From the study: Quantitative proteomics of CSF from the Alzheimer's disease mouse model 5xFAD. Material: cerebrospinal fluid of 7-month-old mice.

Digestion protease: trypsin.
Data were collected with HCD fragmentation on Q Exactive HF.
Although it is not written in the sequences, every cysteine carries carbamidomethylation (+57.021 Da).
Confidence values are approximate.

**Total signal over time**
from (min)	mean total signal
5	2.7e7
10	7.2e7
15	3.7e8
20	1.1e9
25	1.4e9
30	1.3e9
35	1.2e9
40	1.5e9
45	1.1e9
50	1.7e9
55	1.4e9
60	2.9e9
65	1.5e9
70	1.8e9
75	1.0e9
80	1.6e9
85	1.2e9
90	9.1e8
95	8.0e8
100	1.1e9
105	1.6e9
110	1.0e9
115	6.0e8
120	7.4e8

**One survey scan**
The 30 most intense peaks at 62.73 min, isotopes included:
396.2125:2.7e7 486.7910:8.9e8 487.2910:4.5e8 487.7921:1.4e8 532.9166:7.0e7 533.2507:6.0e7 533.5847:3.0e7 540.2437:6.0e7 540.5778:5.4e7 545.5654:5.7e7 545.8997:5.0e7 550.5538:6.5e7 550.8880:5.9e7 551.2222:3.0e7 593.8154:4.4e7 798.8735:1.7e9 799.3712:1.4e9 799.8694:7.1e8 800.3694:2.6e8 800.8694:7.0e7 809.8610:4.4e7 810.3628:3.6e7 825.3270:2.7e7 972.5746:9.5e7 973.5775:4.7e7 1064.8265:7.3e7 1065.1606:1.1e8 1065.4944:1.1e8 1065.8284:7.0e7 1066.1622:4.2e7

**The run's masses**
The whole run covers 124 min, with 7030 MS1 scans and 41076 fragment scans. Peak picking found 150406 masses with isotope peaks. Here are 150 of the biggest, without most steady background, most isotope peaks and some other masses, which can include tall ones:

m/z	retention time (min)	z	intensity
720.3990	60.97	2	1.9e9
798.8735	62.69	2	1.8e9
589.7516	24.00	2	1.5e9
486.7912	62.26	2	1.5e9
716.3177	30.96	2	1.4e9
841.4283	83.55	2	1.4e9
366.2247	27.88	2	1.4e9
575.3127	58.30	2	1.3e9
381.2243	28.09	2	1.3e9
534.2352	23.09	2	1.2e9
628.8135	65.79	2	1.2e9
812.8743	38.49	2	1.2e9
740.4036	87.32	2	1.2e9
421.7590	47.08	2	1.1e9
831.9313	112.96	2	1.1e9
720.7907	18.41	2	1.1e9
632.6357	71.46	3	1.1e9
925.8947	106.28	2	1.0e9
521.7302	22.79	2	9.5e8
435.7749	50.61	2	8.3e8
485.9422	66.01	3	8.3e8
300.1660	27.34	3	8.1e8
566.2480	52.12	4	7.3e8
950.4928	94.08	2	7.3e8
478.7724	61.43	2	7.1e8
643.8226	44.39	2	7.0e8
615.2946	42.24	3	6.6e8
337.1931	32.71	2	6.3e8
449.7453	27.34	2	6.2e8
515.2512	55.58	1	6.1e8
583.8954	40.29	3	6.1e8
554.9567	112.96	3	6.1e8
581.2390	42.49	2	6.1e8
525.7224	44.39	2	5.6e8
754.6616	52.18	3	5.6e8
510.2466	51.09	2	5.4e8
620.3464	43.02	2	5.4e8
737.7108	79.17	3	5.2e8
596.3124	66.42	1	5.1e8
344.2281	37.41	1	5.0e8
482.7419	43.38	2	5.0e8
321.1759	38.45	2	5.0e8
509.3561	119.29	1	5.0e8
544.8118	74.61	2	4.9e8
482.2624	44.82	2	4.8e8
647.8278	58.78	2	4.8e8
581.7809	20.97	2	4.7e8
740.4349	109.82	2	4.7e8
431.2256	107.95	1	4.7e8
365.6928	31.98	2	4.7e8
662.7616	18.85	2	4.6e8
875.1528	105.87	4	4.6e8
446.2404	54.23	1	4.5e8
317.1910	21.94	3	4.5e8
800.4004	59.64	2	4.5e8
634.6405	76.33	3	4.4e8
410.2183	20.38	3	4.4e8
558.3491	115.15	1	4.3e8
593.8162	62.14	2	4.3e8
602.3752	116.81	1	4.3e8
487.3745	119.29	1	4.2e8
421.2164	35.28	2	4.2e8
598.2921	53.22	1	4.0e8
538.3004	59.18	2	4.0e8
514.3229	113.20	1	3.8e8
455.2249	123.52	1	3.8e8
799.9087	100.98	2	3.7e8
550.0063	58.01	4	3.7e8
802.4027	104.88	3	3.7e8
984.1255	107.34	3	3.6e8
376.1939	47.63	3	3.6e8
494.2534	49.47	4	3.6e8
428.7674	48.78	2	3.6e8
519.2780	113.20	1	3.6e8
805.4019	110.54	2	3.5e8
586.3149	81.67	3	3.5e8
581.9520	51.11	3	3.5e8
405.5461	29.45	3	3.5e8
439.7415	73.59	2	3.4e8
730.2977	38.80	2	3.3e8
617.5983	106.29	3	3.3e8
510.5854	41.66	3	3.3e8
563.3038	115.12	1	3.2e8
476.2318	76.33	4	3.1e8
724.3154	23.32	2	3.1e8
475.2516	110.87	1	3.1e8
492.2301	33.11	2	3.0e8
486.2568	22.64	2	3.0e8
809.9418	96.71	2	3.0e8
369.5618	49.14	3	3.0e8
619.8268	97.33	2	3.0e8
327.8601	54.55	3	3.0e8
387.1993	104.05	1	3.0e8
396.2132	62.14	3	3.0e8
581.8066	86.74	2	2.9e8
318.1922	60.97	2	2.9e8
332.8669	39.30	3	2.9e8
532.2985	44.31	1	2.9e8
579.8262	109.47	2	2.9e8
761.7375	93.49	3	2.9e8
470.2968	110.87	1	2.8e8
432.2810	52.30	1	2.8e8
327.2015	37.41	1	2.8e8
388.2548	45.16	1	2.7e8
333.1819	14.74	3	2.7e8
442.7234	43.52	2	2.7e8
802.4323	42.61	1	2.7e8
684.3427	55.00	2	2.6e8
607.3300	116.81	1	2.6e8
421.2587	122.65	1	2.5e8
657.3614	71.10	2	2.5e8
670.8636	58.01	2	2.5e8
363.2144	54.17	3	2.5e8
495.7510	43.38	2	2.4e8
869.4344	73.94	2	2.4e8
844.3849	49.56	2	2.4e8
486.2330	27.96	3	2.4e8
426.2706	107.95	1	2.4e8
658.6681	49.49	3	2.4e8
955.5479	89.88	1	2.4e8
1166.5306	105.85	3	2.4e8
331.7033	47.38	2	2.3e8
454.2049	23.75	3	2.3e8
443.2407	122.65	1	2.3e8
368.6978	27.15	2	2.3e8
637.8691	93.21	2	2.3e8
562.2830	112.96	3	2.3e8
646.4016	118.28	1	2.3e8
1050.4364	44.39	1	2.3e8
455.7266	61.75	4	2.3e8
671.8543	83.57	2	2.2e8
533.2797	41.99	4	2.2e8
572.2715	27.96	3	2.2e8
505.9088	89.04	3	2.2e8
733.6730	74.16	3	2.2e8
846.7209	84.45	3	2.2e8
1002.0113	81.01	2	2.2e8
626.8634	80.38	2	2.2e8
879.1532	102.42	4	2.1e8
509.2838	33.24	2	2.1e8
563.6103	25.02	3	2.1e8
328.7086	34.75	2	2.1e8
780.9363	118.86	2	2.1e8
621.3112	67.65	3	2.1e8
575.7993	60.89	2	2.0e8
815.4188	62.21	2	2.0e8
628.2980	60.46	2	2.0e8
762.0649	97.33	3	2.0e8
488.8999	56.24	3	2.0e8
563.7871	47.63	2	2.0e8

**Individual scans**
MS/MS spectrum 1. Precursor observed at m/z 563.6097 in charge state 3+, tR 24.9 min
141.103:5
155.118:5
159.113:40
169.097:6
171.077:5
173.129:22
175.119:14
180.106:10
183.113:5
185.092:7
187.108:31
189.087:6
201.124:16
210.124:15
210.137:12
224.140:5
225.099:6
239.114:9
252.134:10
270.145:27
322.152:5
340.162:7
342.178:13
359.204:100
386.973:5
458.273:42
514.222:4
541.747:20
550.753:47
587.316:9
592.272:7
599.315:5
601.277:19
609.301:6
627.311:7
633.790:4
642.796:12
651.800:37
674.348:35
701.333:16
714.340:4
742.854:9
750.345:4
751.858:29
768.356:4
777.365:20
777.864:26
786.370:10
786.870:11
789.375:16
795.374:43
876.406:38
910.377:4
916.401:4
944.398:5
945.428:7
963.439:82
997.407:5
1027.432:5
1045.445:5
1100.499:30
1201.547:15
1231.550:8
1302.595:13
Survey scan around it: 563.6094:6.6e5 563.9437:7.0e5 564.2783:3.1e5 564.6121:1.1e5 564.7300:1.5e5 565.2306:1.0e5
Putative peptide: VSTVTTHSSDSEVPSR - 0.99
Source protein: Clusterin (Clu, Q06890)
Fragment ions: a2 (159.113), b2-18 (169.097), internal-ST-18 (171.077), internal-TV-28 (173.129), y1 (175.119), y3^2 (180.106), internal-TV-18 (183.113), internal-PS (185.092), b2 (187.108), internal-ST (189.087), internal-TV (201.124), internal-HS (225.099), internal-TH (239.114), b3-18 (270.145), internal-TTH-18 (322.152), internal-TTH (340.162), y3-17 (342.178), y3 (359.204), y4 (458.273), y10-18^2 (541.747), y10^2 (550.753), y5 (587.316), y11-18^2 (592.272), y11^2 (601.277), y12-18^2 (642.796), y12^2 (651.800), y6 (674.348), y13^2 (701.333), b14^2 (714.340), y14-18^2 (742.854), y14^2 (751.858), y15-18^2 (786.370), y15-18^2 iso1 (786.870), y7 (789.375), y15^2 (795.374), y8 (876.406), y9-18 (945.428), y9 (963.439), y10 (1100.499), y11 (1201.547), b12 (1231.550), y12 (1302.595)

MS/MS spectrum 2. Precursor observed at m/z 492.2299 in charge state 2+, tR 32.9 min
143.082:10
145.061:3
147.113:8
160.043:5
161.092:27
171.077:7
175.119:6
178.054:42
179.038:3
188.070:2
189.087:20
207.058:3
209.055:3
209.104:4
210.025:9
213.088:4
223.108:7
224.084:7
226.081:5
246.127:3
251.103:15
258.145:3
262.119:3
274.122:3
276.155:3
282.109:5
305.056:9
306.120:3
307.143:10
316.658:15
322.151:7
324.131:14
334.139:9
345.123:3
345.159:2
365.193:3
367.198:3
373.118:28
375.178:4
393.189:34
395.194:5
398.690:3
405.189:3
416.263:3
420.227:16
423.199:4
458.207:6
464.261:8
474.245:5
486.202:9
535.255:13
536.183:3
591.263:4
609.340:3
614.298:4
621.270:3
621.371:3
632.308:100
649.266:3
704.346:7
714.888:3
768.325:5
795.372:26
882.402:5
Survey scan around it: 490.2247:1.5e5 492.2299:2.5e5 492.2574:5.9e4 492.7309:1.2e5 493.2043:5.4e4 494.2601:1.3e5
Putative peptide: TSYPDCIK - 0.99
Source protein: Serotransferrin (Tf, Q921I1)
Fragment ions: y1 (147.113), a2 (161.092), b2-18 (171.077), b2 (189.087), internal-PD (213.088), internal-SY-28 (223.108), internal-CI-28 (246.127), internal-SY (251.103), internal-CI (274.122), y5^2 (316.658), b3-18 (334.139), internal-PDC (373.118), y3 (420.227), internal-PDCI (486.202), y4 (535.255), internal-YPDC (536.183), y5-18 (614.298), y5 (632.308), y6 (795.372), y7 (882.402)

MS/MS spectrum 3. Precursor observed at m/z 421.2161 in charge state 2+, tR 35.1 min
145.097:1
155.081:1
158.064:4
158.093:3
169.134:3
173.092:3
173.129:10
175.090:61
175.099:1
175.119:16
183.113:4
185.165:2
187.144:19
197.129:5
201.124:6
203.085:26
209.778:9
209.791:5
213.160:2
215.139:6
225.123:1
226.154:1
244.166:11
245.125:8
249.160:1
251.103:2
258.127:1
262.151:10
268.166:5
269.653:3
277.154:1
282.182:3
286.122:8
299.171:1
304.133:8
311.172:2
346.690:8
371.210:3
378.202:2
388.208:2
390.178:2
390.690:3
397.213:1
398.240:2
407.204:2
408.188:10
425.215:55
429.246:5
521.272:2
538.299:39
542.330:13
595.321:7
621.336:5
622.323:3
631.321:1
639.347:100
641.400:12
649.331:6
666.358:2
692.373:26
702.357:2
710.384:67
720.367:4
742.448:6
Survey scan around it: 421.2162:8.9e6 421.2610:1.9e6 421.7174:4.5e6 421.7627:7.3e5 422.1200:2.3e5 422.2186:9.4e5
Putative peptide: MATLYSR - 0.99
Source protein: Prostaglandin-H2 D-isomerase (Ptgds, O09114)
Fragment ions: internal-AT-28 (145.097), internal-AT-18 (155.081), y1-17 (158.093), internal-AT (173.092), a2 (175.090), y1 (175.119), internal-TL-28 (187.144), internal-TL-18 (197.129), b2 (203.085), internal-TL (215.139), y2-17 (245.125), internal-LY-28 (249.160), internal-YS (251.103), y2 (262.151), y4^2 (269.653), internal-LY (277.154), b3-18 (286.122), b3 (304.133), y5-18^2 (311.172), y6-18^2 (346.690), internal-TLY (378.202), y3-18 (407.204), y3-17 (408.188), y3 (425.215), y4-17 (521.272), y4 (538.299), y5-18 (621.336), y5-17 (622.323), y5 (639.347), y6-18 (692.373), y6 (710.384)

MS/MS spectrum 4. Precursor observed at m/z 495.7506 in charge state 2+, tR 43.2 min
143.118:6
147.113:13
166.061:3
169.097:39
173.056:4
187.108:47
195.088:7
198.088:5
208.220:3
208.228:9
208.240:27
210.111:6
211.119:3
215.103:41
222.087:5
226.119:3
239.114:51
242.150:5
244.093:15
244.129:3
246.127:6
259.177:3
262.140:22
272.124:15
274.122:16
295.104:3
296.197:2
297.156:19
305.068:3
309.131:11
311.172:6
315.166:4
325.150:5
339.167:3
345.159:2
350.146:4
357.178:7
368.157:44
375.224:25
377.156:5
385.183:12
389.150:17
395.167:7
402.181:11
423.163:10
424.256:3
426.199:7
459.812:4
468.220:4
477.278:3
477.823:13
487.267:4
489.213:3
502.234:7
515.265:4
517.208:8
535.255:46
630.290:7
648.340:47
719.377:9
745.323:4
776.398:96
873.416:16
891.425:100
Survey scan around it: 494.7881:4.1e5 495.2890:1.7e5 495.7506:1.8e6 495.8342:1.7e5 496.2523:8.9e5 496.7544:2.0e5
Putative peptide: VDGALCLDK - 0.99
Source protein: Hemopexin (Hpx, Q91X72)
Fragment ions: y1 (147.113), internal-DG (173.056), a2 (187.108), b2 (215.103), internal-GAL (242.150), internal-DGA (244.093), a3 (244.129), internal-LC-28 (246.127), y2 (262.140), b3 (272.124), internal-LC (274.122), b4-18 (325.150), internal-ALC (345.159), internal-DGAL (357.178), y3 (375.224), internal-CLD (389.150), internal-GALC (402.181), internal-LCLD (502.234), y4 (535.255), y5 (648.340), y6 (719.377), y7 (776.398), y8-18 (873.416), y8 (891.425)

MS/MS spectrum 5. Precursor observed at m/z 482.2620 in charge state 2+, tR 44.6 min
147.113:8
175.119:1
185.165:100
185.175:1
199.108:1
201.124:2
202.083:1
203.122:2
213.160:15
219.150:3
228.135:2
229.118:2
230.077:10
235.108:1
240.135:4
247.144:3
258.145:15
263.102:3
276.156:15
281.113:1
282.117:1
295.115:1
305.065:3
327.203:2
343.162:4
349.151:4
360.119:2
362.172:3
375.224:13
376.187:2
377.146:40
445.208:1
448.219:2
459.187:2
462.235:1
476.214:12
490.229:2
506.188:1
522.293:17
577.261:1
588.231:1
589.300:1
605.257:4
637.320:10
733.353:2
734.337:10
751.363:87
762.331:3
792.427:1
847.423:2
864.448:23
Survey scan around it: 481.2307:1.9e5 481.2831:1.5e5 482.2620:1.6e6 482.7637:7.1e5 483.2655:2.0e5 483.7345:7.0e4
Putative peptide: VINDFVEK - 0.99
Source protein: Alpha-1-antitrypsin 1-3 (Serpina1c, Q00896) (or a close relative)
Fragment ions: y1 (147.113), a2 (185.165), internal-VE-28 (201.124), internal-ND-28 (202.083), b2 (213.160), internal-FV-28 (219.150), internal-IN (228.135), internal-VE (229.118), internal-ND (230.077), internal-DF-28 (235.108), internal-FV (247.144), y2-18 (258.145), internal-DF (263.102), y2 (276.156), b3 (327.203), internal-IND (343.162), internal-DFV (362.172), y3 (375.224), y6^2 (376.187), internal-NDF (377.146), internal-NDFV (476.214), internal-INDF (490.229), y4 (522.293), b5 (589.300), y5 (637.320), y6-18 (733.353), y6-17 (734.337), y6 (751.363), y7-17 (847.423), y7 (864.448)

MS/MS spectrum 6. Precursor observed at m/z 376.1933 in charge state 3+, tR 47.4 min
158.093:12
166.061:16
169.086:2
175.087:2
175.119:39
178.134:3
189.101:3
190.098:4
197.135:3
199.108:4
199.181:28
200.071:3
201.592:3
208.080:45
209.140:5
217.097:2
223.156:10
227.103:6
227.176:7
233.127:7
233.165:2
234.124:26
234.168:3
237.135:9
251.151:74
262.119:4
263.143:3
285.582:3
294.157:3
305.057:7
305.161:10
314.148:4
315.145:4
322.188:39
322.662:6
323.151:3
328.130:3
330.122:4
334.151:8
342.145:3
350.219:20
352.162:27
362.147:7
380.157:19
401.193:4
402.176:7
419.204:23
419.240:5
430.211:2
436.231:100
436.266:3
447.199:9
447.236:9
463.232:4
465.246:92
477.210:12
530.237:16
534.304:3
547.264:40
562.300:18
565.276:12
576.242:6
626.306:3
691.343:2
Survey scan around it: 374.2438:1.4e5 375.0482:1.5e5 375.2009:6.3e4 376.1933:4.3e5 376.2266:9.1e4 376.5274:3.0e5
Putative peptide: LHVDPENFR - 0.99
Source protein: Hemoglobin subunit beta-1 (Hbb-b1, P02088) (or a close relative)
Fragment ions: y1-17 (158.093), y1 (175.119), internal-PE-28 (199.108), internal-HV-28 (209.140), a2 (223.156), internal-PE (227.103), b4^2 (233.127), internal-NF-28 (234.124), internal-HV (237.135), b2 (251.151), internal-NF (262.119), y2-17 (305.161), y2 (322.188), y5-18^2 (322.662), y5-17^2 (323.151), b3 (350.219), internal-HVD (352.162), y3-17 (419.204), y3 (436.231), b4-18 (447.236), b4 (465.246), a5 (534.304), y4-18 (547.264), b5 (562.300), y4 (565.276), b6 (691.343)

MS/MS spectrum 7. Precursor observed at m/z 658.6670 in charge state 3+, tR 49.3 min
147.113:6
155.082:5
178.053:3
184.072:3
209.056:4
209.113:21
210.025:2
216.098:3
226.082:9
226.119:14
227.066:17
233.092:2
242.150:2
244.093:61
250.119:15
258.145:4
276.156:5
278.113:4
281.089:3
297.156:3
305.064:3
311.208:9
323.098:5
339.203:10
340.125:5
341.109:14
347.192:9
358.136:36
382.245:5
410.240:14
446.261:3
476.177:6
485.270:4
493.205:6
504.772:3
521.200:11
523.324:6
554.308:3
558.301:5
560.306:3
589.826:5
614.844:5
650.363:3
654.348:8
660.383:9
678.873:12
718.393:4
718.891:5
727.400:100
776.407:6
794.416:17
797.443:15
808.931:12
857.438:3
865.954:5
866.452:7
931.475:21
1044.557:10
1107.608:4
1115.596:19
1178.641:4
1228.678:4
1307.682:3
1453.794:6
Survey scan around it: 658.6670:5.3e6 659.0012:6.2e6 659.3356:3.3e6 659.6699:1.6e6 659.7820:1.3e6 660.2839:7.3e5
Putative peptide: DQNYPGAIAIHHPNVAEK - 0.99
Source protein: Protease 1 (P15636, Achromobacter lyticus), a common contaminant
Fragment ions: y1 (147.113), internal-PG (155.082), a2 (216.098), b2-18 (226.082), internal-PGA (226.119), b2-17 (227.066), internal-GAI (242.150), b2 (244.093), internal-NY-28 (250.119), y2-18 (258.145), y2 (276.156), internal-NY (278.113), internal-PGAI (339.203), b3-18 (340.125), b3-17 (341.109), y3 (347.192), b3 (358.136), internal-PGAIA (410.240), y4 (446.261), a4 (493.205), b4 (521.200), internal-PGAIAI (523.324), y10^2 (558.301), y5 (560.306), y11^2 (614.844), y12^2 (650.363), y13^2 (678.873), y14-18^2 (718.393), y14-17^2 (718.891), y14^2 (727.400), y7-18 (776.407), y7 (794.416), y15^2 (808.931), y16-17^2 (857.438), y16^2 (865.954), y16^2 iso1 (866.452), y8 (931.475), y9 (1044.557), y10 (1115.596), y11 (1228.678), y14 (1453.794)

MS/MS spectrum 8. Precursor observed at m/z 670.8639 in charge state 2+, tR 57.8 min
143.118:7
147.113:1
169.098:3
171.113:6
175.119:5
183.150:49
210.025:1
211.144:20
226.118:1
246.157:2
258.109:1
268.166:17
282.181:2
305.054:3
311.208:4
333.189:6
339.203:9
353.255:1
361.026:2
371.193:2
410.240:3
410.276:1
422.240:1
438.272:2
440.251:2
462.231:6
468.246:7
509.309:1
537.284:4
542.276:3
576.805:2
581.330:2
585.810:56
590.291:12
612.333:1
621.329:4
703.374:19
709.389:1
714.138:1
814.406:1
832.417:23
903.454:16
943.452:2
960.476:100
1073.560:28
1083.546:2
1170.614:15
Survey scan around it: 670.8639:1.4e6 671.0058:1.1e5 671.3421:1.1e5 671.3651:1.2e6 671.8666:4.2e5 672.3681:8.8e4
Putative peptide: VAPLGAELQESAR - 0.99
Source protein: Apolipoprotein A-I (Apoa1, Q00623)
Fragment ions: a2 (143.118), internal-AP (169.098), b2 (171.113), y1 (175.119), internal-PL-28 (183.150), internal-PL (211.144), y2 (246.157), internal-QE (258.109), b3 (268.166), internal-APL (282.181), y3 (333.189), internal-APLG (339.203), internal-ELQ (371.193), a5 (410.276), b5 (438.272), y4 (462.231), internal-PLGAE (468.246), b6 (509.309), y10^2 (537.284), y11-18^2 (576.805), internal-PLGAEL (581.330), y11^2 (585.810), y5 (590.291), y12^2 (621.329), y6 (703.374), y7-18 (814.406), y7 (832.417), y8 (903.454), y9-17 (943.452), y9 (960.476), y10 (1073.560), y11 (1170.614)

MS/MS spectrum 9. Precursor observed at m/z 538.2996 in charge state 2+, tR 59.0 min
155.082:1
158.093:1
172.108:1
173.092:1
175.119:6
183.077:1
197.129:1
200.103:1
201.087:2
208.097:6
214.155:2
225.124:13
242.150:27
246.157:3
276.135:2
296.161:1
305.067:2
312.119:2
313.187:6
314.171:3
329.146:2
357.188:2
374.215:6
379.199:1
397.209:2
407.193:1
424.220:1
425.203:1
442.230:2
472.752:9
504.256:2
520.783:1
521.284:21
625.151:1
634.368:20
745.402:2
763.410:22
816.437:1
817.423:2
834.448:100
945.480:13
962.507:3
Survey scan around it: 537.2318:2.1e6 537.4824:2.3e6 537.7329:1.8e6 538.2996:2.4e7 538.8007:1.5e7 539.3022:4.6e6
Putative peptide: LQAEIFQAR - 0.99
Source protein: Apolipoprotein E (Apoe, P08226)
Fragment ions: y1-17 (158.093), internal-QA-28 (172.108), internal-AE-28 (173.092), y1 (175.119), internal-AE-18 (183.077), internal-QA (200.103), internal-AE (201.087), a2 (214.155), b2-17 (225.124), b2 (242.150), y2 (246.157), internal-FQ (276.135), b3-17 (296.161), b3 (313.187), internal-AEI (314.171), internal-QAE (329.146), y3-17 (357.188), y3 (374.215), b4-18 (424.220), b4-17 (425.203), b4 (442.230), y8-18^2 (472.752), y4-17 (504.256), y4 (521.284), y5 (634.368), y6-18 (745.402), y6 (763.410), y7-18 (816.437), y7-17 (817.423), y7 (834.448), y8-17 (945.480), y8 (962.507)

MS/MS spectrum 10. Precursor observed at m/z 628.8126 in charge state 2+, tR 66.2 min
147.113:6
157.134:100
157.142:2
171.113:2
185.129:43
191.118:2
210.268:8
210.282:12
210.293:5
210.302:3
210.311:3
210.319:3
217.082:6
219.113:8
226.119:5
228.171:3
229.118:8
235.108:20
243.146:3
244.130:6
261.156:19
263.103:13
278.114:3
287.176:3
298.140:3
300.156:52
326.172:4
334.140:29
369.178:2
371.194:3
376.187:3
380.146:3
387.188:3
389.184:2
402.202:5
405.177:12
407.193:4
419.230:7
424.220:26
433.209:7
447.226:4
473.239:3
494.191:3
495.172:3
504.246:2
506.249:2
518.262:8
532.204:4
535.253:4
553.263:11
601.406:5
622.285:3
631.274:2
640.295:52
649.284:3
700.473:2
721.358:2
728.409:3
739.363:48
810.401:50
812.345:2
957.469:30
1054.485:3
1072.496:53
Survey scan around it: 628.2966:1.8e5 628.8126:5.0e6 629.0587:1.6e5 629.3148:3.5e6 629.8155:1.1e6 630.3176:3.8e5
Putative peptide: ALDFAVSEYNK - 0.99
Source protein: Cystatin-C (Cst3, P21460)
Fragment ions: y1 (147.113), a2 (157.134), internal-AV (171.113), b2 (185.129), internal-FA-28 (191.118), internal-SE (217.082), internal-FA (219.113), internal-LD (229.118), internal-DF-28 (235.108), y2-18 (243.146), y2-17 (244.130), y2 (261.156), internal-DF (263.103), internal-YN (278.114), b3 (300.156), internal-DFA (334.140), internal-LDF (376.187), internal-SEY (380.146), internal-AVSE (387.188), y3-17 (407.193), a4 (419.230), y3 (424.220), internal-DFAV (433.209), b4 (447.226), internal-SEYN (494.191), b5 (518.262), y4-18 (535.253), y4 (553.263), y5-18 (622.285), y5 (640.295), y6-18 (721.358), y6 (739.363), y7 (810.401), y8 (957.469), y9-18 (1054.485), y9 (1072.496)

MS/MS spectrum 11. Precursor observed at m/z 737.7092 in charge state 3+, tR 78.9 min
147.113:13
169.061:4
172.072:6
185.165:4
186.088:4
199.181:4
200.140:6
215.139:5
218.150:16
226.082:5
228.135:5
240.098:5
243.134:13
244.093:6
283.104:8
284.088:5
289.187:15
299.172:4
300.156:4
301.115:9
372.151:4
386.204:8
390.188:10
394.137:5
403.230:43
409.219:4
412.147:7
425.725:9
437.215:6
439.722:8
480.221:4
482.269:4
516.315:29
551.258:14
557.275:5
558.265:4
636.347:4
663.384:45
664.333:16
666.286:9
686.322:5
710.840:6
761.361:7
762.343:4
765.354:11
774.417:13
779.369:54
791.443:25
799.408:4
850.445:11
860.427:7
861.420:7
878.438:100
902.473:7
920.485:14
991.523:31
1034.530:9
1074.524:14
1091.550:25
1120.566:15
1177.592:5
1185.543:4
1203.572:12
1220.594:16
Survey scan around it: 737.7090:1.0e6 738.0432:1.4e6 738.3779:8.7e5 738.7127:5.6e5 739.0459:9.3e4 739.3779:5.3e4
Putative peptide: LGEHNIDVLEGNEQFINAAK - 0.99
Source protein: Trypsin (P00761, Sus scrofa), a common contaminant
Fragment ions: y1 (147.113), internal-GN (172.072), internal-NA (186.088), y2-18 (200.140), internal-LE-28 (215.139), y2 (218.150), internal-NE-18 (226.082), internal-NI (228.135), internal-LE (243.134), internal-NE (244.093), internal-EGN-18 (283.104), y3 (289.187), internal-INA (299.172), b3 (300.156), internal-EGN (301.115), internal-NEQ (372.151), y4-17 (386.204), b7^2 (390.188), y4 (403.230), a4 (409.219), b4 (437.215), b8^2 (439.722), internal-HNID (480.221), y5 (516.315), b5 (551.258), y6 (663.384), b13^2 (710.840), b7-18 (761.361), b7-17 (762.343), y7-17 (774.417), b7 (779.369), y7 (791.443), a8 (850.445), b8-18 (860.427), b8-17 (861.420), b8 (878.438), y8-18 (902.473), y8 (920.485), b9 (991.523), y9 (1034.530), y10-17 (1074.524), y10 (1091.550), b10 (1120.566), b11 (1177.592), y11-17 (1203.572), y11 (1220.594)

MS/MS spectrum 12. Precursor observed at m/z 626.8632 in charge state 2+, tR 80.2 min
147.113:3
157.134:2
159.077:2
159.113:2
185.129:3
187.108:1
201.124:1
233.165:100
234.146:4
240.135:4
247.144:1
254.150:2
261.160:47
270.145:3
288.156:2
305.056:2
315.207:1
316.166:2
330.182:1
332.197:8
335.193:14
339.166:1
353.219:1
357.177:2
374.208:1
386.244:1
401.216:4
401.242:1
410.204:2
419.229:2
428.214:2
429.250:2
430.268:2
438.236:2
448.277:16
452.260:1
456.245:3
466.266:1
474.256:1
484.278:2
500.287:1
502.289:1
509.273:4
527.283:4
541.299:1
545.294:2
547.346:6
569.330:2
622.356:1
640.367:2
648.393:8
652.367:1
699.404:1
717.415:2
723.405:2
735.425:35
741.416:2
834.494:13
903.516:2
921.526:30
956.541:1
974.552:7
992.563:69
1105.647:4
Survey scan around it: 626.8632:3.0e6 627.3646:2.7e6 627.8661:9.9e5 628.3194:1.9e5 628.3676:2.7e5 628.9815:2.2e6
Putative peptide: FLASVSTVLTSK - 0.50; else FIASVSTVLTSK - 0.50
The sequence fits with Ile and with Leu.
Source protein: Hemoglobin subunit alpha (Hba, P01942) (or a close relative)
Fragment ions, taking the likeliest candidate: y1 (147.113), internal-LA-28 (157.134), internal-AS (159.077), internal-SV-28 (159.113), internal-LA (185.129), internal-SV (187.108), internal-TV (201.124), a2 (233.165), y2 (234.146), b2 (261.160), internal-VST-18 (270.145), internal-VST (288.156), b3 (332.197), y3 (335.193), b4-18 (401.216), internal-STVL (401.242), b4 (419.229), y4-18 (430.268), y4 (448.277), y9-18^2 (452.260), b5-18 (500.287), y5 (547.346), y6 (648.393), y7-18 (717.415), y7 (735.425), y8 (834.494), y9-18 (903.516), y9 (921.526), y10-18 (974.552), y10 (992.563), y11 (1105.647)

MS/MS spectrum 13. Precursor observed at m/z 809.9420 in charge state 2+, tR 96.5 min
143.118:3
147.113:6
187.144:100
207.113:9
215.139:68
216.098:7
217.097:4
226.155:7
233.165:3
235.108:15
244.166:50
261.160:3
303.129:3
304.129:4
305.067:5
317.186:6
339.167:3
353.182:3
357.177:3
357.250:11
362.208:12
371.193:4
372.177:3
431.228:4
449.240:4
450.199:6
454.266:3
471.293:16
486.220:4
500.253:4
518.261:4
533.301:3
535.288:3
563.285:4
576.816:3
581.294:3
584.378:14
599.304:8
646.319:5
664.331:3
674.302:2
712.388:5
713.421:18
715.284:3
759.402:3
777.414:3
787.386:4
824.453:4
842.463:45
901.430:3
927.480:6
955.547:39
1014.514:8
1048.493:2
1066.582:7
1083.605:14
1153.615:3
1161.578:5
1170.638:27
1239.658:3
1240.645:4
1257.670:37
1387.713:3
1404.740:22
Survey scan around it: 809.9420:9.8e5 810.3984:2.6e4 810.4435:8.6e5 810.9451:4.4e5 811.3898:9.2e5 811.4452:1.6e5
Putative peptide: TLFSSQIEELNLPK - 0.99
Source protein: a variant or close relative of Serine protease inhibitor A3K (Serpina3k, P07759)
Fragment ions: y1 (147.113), a2 (187.144), internal-FS-28 (207.113), b2 (215.139), internal-SQ (216.098), internal-FS-18 (217.097), y2-18 (226.155), internal-LF-28 (233.165), internal-FS (235.108), y2 (244.166), internal-LF (261.160), internal-SSQ (303.129), internal-ELN-18 (339.167), internal-QIE-18 (353.182), internal-ELN (357.177), y3 (357.250), b3 (362.208), internal-QIE (371.193), internal-IEE (372.177), b4-18 (431.228), b4 (449.240), internal-FSSQ (450.199), y4-17 (454.266), y4 (471.293), internal-EELN (486.220), b5-18 (518.261), y9-18^2 (533.301), y10-18^2 (576.816), y5 (584.378), b6-18 (646.319), b6 (664.331), y6 (713.421), b7 (777.414), y7-18 (824.453), y7 (842.463), y8 (955.547), y9-17 (1066.582), y9 (1083.605), y10-17 (1153.615), y10 (1170.638), y11-18 (1239.658), y11-17 (1240.645), y11 (1257.670), y12-17 (1387.713), y12 (1404.740)

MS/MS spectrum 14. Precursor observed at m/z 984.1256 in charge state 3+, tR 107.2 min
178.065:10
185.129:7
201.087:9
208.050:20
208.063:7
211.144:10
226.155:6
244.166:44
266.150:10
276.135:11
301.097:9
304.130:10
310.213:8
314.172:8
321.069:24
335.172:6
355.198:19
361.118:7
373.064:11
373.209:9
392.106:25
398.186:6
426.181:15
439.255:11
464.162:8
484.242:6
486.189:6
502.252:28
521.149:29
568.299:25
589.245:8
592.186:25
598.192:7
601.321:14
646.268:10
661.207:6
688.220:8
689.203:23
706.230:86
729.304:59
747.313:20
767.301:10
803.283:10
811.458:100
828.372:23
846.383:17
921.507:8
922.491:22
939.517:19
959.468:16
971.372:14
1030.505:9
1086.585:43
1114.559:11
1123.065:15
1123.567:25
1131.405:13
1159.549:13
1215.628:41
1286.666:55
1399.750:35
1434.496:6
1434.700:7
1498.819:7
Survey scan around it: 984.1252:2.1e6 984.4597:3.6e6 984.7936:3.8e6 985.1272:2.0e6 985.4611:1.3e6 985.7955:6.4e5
Putative peptide: CCAEANPPACYGTVLAEFQPLVEEPK - 0.99
Source protein: Albumin (Alb, P07724)
Fragment ions: internal-LA (185.129), internal-AE (201.087), internal-PL (211.144), y2-18 (226.155), y2 (244.166), internal-PPA (266.150), internal-FQ (276.135), internal-PLV (310.213), internal-LAE (314.172), b2 (321.069), y3-18 (355.198), internal-CAE (361.118), y3 (373.209), b3 (392.106), internal-PPAC (426.181), internal-PLVE (439.255), y4-18 (484.242), y4 (502.252), b4 (521.149), internal-PLVEE (568.299), internal-PPACY (589.245), b5 (592.186), y5 (601.321), internal-PPACYG (646.268), b6-18 (688.220), b6-17 (689.203), b6 (706.230), b7 (803.283), y7 (811.458), y8-18 (921.507), y8-17 (922.491), y8 (939.517), b9 (971.372), y9 (1086.585), y20-17^2 (1114.559), y20^2 (1123.065), y20^2 iso1 (1123.567), b10 (1131.405), y10 (1215.628), y11 (1286.666), y12 (1399.750), y13 (1498.819)

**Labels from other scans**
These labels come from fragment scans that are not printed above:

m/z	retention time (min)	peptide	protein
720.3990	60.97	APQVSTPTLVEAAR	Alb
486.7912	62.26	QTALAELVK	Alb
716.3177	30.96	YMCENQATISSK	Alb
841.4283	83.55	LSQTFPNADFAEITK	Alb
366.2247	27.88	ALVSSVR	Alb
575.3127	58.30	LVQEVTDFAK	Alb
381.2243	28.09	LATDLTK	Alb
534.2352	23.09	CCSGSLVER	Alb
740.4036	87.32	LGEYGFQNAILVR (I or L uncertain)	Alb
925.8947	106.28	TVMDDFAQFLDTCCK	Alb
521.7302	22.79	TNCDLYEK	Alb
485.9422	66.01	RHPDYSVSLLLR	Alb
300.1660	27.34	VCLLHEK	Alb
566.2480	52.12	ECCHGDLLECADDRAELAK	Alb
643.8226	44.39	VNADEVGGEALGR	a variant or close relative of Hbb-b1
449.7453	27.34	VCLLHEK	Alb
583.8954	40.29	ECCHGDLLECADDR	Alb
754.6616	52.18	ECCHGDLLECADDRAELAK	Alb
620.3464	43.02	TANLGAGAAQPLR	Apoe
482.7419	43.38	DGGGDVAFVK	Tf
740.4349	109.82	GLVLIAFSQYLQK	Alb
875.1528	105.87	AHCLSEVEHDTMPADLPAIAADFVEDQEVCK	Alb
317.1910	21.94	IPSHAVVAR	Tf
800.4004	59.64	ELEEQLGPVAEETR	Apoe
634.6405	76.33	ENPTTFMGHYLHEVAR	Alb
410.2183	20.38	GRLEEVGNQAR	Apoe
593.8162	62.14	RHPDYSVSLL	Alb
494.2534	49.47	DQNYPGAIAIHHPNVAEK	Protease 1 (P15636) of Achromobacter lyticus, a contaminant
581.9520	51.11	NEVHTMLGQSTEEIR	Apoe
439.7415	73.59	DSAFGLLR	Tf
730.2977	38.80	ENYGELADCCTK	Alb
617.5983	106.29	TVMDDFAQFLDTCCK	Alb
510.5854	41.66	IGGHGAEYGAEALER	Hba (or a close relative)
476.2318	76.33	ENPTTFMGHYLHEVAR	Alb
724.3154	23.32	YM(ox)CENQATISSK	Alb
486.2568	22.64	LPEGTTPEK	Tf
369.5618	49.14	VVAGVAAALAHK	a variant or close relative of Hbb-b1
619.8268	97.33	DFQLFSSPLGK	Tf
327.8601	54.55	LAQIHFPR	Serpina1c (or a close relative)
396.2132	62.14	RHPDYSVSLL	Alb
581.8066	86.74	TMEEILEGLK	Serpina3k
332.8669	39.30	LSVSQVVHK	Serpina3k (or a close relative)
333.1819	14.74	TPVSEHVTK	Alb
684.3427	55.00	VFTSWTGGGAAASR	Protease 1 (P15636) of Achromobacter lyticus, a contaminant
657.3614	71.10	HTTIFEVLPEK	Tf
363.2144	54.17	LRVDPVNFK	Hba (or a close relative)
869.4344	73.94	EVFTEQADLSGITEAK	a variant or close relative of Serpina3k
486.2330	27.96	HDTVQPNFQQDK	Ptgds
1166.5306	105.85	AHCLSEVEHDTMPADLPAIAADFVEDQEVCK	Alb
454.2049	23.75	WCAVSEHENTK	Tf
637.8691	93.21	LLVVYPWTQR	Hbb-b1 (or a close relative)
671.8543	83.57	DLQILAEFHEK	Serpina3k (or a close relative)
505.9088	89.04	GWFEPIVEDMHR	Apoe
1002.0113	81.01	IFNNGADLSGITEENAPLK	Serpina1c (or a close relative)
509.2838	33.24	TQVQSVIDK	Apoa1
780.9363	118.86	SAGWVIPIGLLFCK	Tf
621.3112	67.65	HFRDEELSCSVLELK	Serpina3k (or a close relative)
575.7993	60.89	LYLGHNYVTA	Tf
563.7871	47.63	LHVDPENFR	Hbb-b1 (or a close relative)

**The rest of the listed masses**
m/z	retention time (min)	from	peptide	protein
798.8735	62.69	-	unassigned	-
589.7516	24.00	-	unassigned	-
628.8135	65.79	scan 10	ALDFAVSEYNK	Cst3
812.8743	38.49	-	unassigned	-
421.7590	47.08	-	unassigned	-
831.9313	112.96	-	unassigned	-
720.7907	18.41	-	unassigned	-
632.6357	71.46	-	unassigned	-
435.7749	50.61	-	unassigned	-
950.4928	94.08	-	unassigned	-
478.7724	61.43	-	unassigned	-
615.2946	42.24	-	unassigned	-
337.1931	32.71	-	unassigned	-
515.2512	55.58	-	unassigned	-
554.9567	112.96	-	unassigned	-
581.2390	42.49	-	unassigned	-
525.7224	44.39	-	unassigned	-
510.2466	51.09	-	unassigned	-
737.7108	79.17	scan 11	LGEHNIDVLEGNEQFINAAK	Trypsin (P00761) of Sus scrofa, a contaminant
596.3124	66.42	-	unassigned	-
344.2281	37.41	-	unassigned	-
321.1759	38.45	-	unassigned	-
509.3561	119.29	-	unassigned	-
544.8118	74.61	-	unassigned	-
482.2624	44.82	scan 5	VINDFVEK	Serpina1c (or a close relative)
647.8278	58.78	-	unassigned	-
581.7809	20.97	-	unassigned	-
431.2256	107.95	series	probably an ethoxylated polymer, one of a series with steps of C2H4O	-
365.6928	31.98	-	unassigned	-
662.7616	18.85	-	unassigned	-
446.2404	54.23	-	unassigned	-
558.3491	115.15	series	probably an ethoxylated polymer, one of a series with steps of C2H4O	-
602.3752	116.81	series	probably an ethoxylated polymer, one of a series with steps of C2H4O	-
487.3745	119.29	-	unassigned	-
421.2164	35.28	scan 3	MATLYSR	Ptgds
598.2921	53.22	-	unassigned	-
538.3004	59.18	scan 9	LQAEIFQAR	Apoe
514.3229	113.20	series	probably an ethoxylated polymer, one of a series with steps of C2H4O	-
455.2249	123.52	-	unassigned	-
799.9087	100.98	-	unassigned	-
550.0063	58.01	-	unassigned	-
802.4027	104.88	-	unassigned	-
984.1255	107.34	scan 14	CCAEANPPACYGTVLAEFQPLVEEPK	Alb
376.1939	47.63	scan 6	LHVDPENFR	Hbb-b1 (or a close relative)
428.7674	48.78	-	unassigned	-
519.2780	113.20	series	probably an ethoxylated polymer, one of a series with steps of C2H4O	-
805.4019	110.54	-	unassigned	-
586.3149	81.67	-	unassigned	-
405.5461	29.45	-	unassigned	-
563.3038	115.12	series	probably an ethoxylated polymer, one of a series with steps of C2H4O	-
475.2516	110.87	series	probably an ethoxylated polymer, one of a series with steps of C2H4O	-
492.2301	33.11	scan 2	TSYPDCIK	Tf
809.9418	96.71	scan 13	TLFSSQIEELNLPK	a variant or close relative of Serpina3k
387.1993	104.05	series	probably an ethoxylated polymer, one of a series with steps of C2H4O	-
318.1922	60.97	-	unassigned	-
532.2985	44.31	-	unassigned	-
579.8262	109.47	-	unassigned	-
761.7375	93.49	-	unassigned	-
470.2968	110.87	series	probably an ethoxylated polymer, one of a series with steps of C2H4O	-
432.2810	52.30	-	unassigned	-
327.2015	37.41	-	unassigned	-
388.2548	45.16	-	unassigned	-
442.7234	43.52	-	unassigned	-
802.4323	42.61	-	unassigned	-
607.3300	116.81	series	probably an ethoxylated polymer, one of a series with steps of C2H4O	-
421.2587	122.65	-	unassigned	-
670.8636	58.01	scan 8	VAPLGAELQESAR	Apoa1
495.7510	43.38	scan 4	VDGALCLDK	Hpx
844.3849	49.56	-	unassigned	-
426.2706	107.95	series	probably an ethoxylated polymer, one of a series with steps of C2H4O	-
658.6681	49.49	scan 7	DQNYPGAIAIHHPNVAEK	Protease 1 (P15636) of Achromobacter lyticus, a contaminant
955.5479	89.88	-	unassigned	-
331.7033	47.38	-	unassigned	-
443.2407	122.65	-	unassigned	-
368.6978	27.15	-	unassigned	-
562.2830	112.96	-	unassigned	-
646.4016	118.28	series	probably an ethoxylated polymer, one of a series with steps of C2H4O	-
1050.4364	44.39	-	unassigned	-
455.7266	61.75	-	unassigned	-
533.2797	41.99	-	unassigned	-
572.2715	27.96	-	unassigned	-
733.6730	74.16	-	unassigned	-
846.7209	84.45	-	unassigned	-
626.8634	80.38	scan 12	FLASVSTVLTSK (I or L uncertain)	Hba (or a close relative)
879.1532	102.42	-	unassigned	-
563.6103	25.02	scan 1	VSTVTTHSSDSEVPSR	Clu
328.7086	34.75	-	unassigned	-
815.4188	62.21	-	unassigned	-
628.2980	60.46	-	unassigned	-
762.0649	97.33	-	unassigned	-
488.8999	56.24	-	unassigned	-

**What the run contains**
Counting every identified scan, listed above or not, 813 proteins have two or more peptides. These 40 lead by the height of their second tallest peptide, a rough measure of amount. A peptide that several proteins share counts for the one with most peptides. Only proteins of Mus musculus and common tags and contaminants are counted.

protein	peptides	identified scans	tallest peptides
Albumin (Alb, P07724)	257	698	1.9e9 1.5e9 1.4e9
Trypsin (P00761, Sus scrofa), a common contaminant	30	79	7.7e8 5.2e8 1.3e8
Apolipoprotein E (Apoe, P08226)	50	138	5.4e8 4.9e8 4.5e8
Serotransferrin (Tf, Q921I1)	108	250	5.0e8 4.5e8 3.4e8
Hemoglobin subunit beta-1 (Hbb-b1, P02088)	52	162	7.0e8 3.6e8 3.0e8
Alpha-1-antitrypsin 1-3 (Serpina1c, Q00896) (or a close relative)	81	181	4.8e8 3.0e8 2.2e8
Serine protease inhibitor A3K (Serpina3k, P07759)	77	199	3.0e8 2.9e8 2.9e8
Protease 1 (P15636, Achromobacter lyticus), a common contaminant	63	146	3.6e8 2.6e8 6.6e7
Hemoglobin subunit alpha (Hba, P01942)	50	114	3.3e8 2.5e8 2.2e8
Prostaglandin-H2 D-isomerase (Ptgds, O09114)	22	58	4.2e8 2.4e8 1.1e8
Cystatin-C (Cst3, P21460)	24	92	1.2e9 2.3e8 1.3e8
Hemopexin (Hpx, Q91X72)	42	80	2.4e8 2.1e8 1.7e8
Apolipoprotein A-I (Apoa1, Q00623)	38	74	2.5e8 2.1e8 1.8e8
Clusterin (Clu, Q06890)	34	69	2.1e8 1.4e8 9.4e7
Transthyretin (Ttr, P07309)	17	41	1.7e8 1.2e8 6.1e7
Autotaxin (Enpp2, Q9R1E6)	118	210	1.6e8 1.1e8 1.0e8
Secretogranin-1 (Chgb, P16014)	56	101	1.2e8 9.2e7 7.0e7
Angiotensinogen (Agt, P11859)	32	61	9.9e7 9.1e7 9.0e7
Alpha-2-HS-glycoprotein (Ahsg, P29699)	22	56	1.2e8 8.9e7 6.3e7
SPARC-like protein 1 (Sparcl1, P70663)	73	125	1.1e8 8.4e7 7.4e7
Chromogranin-A (Chga, P26339)	29	52	9.5e7 7.7e7 3.9e7
Murinoglobulin-1 (Mug1, P28665)	109	195	7.8e7 7.3e7 7.0e7
Kininogen-1 (Kng1, O08677)	43	75	8.5e7 7.0e7 6.1e7
Gelsolin (Gsn, P13020)	37	68	9.3e7 6.2e7 5.9e7
Superoxide dismutase [Cu-Zn] (Sod1, P08228)	5	14	1.1e8 6.2e7 4.4e7
Amyloid-beta precursor protein (App, P12023)	53	99	8.4e7 6.1e7 4.8e7
Complement C3 (C3, P01027)	138	233	6.1e7 6.0e7 5.7e7
Apolipoprotein D (Apod, P51910)	8	20	1.0e8 6.0e7 4.3e7
Neuroendocrine protein 7B2 (Scg5, P12961)	16	21	6.0e7 5.8e7 1.9e7
Vitamin D-binding protein (Gc, P21614)	49	79	8.8e7 5.5e7 2.8e7
Beta-hexosaminidase subunit beta (Hexb, P20060)	35	57	5.8e7 5.4e7 4.4e7
Pregnancy zone protein (Pzp, Q61838)	89	161	5.8e7 5.3e7 4.3e7
Lysozyme C-2 (Lyz2, P08905)	14	30	1.4e8 5.3e7 1.5e7
Apolipoprotein A-IV (Apoa4, P06728)	34	66	5.4e7 4.5e7 4.3e7
Cathepsin B (Ctsb, P10605)	26	42	4.6e7 4.3e7 3.8e7
Serine protease inhibitor A3N (Serpina3n, Q91WP6)	28	45	4.4e7 4.2e7 2.5e7
Complement C4-B (C4b, P01029)	104	171	1.0e8 4.0e7 3.9e7
Ganglioside GM2 activator (Gm2a, Q60648)	11	15	4.5e7 3.9e7 3.3e7
Amyloid beta precursor like protein 1 (Aplp1, Q03157)	35	58	5.1e7 3.8e7 3.1e7
Prosaposin (Psap, Q61207)	28	44	3.7e7 3.3e7 3.2e7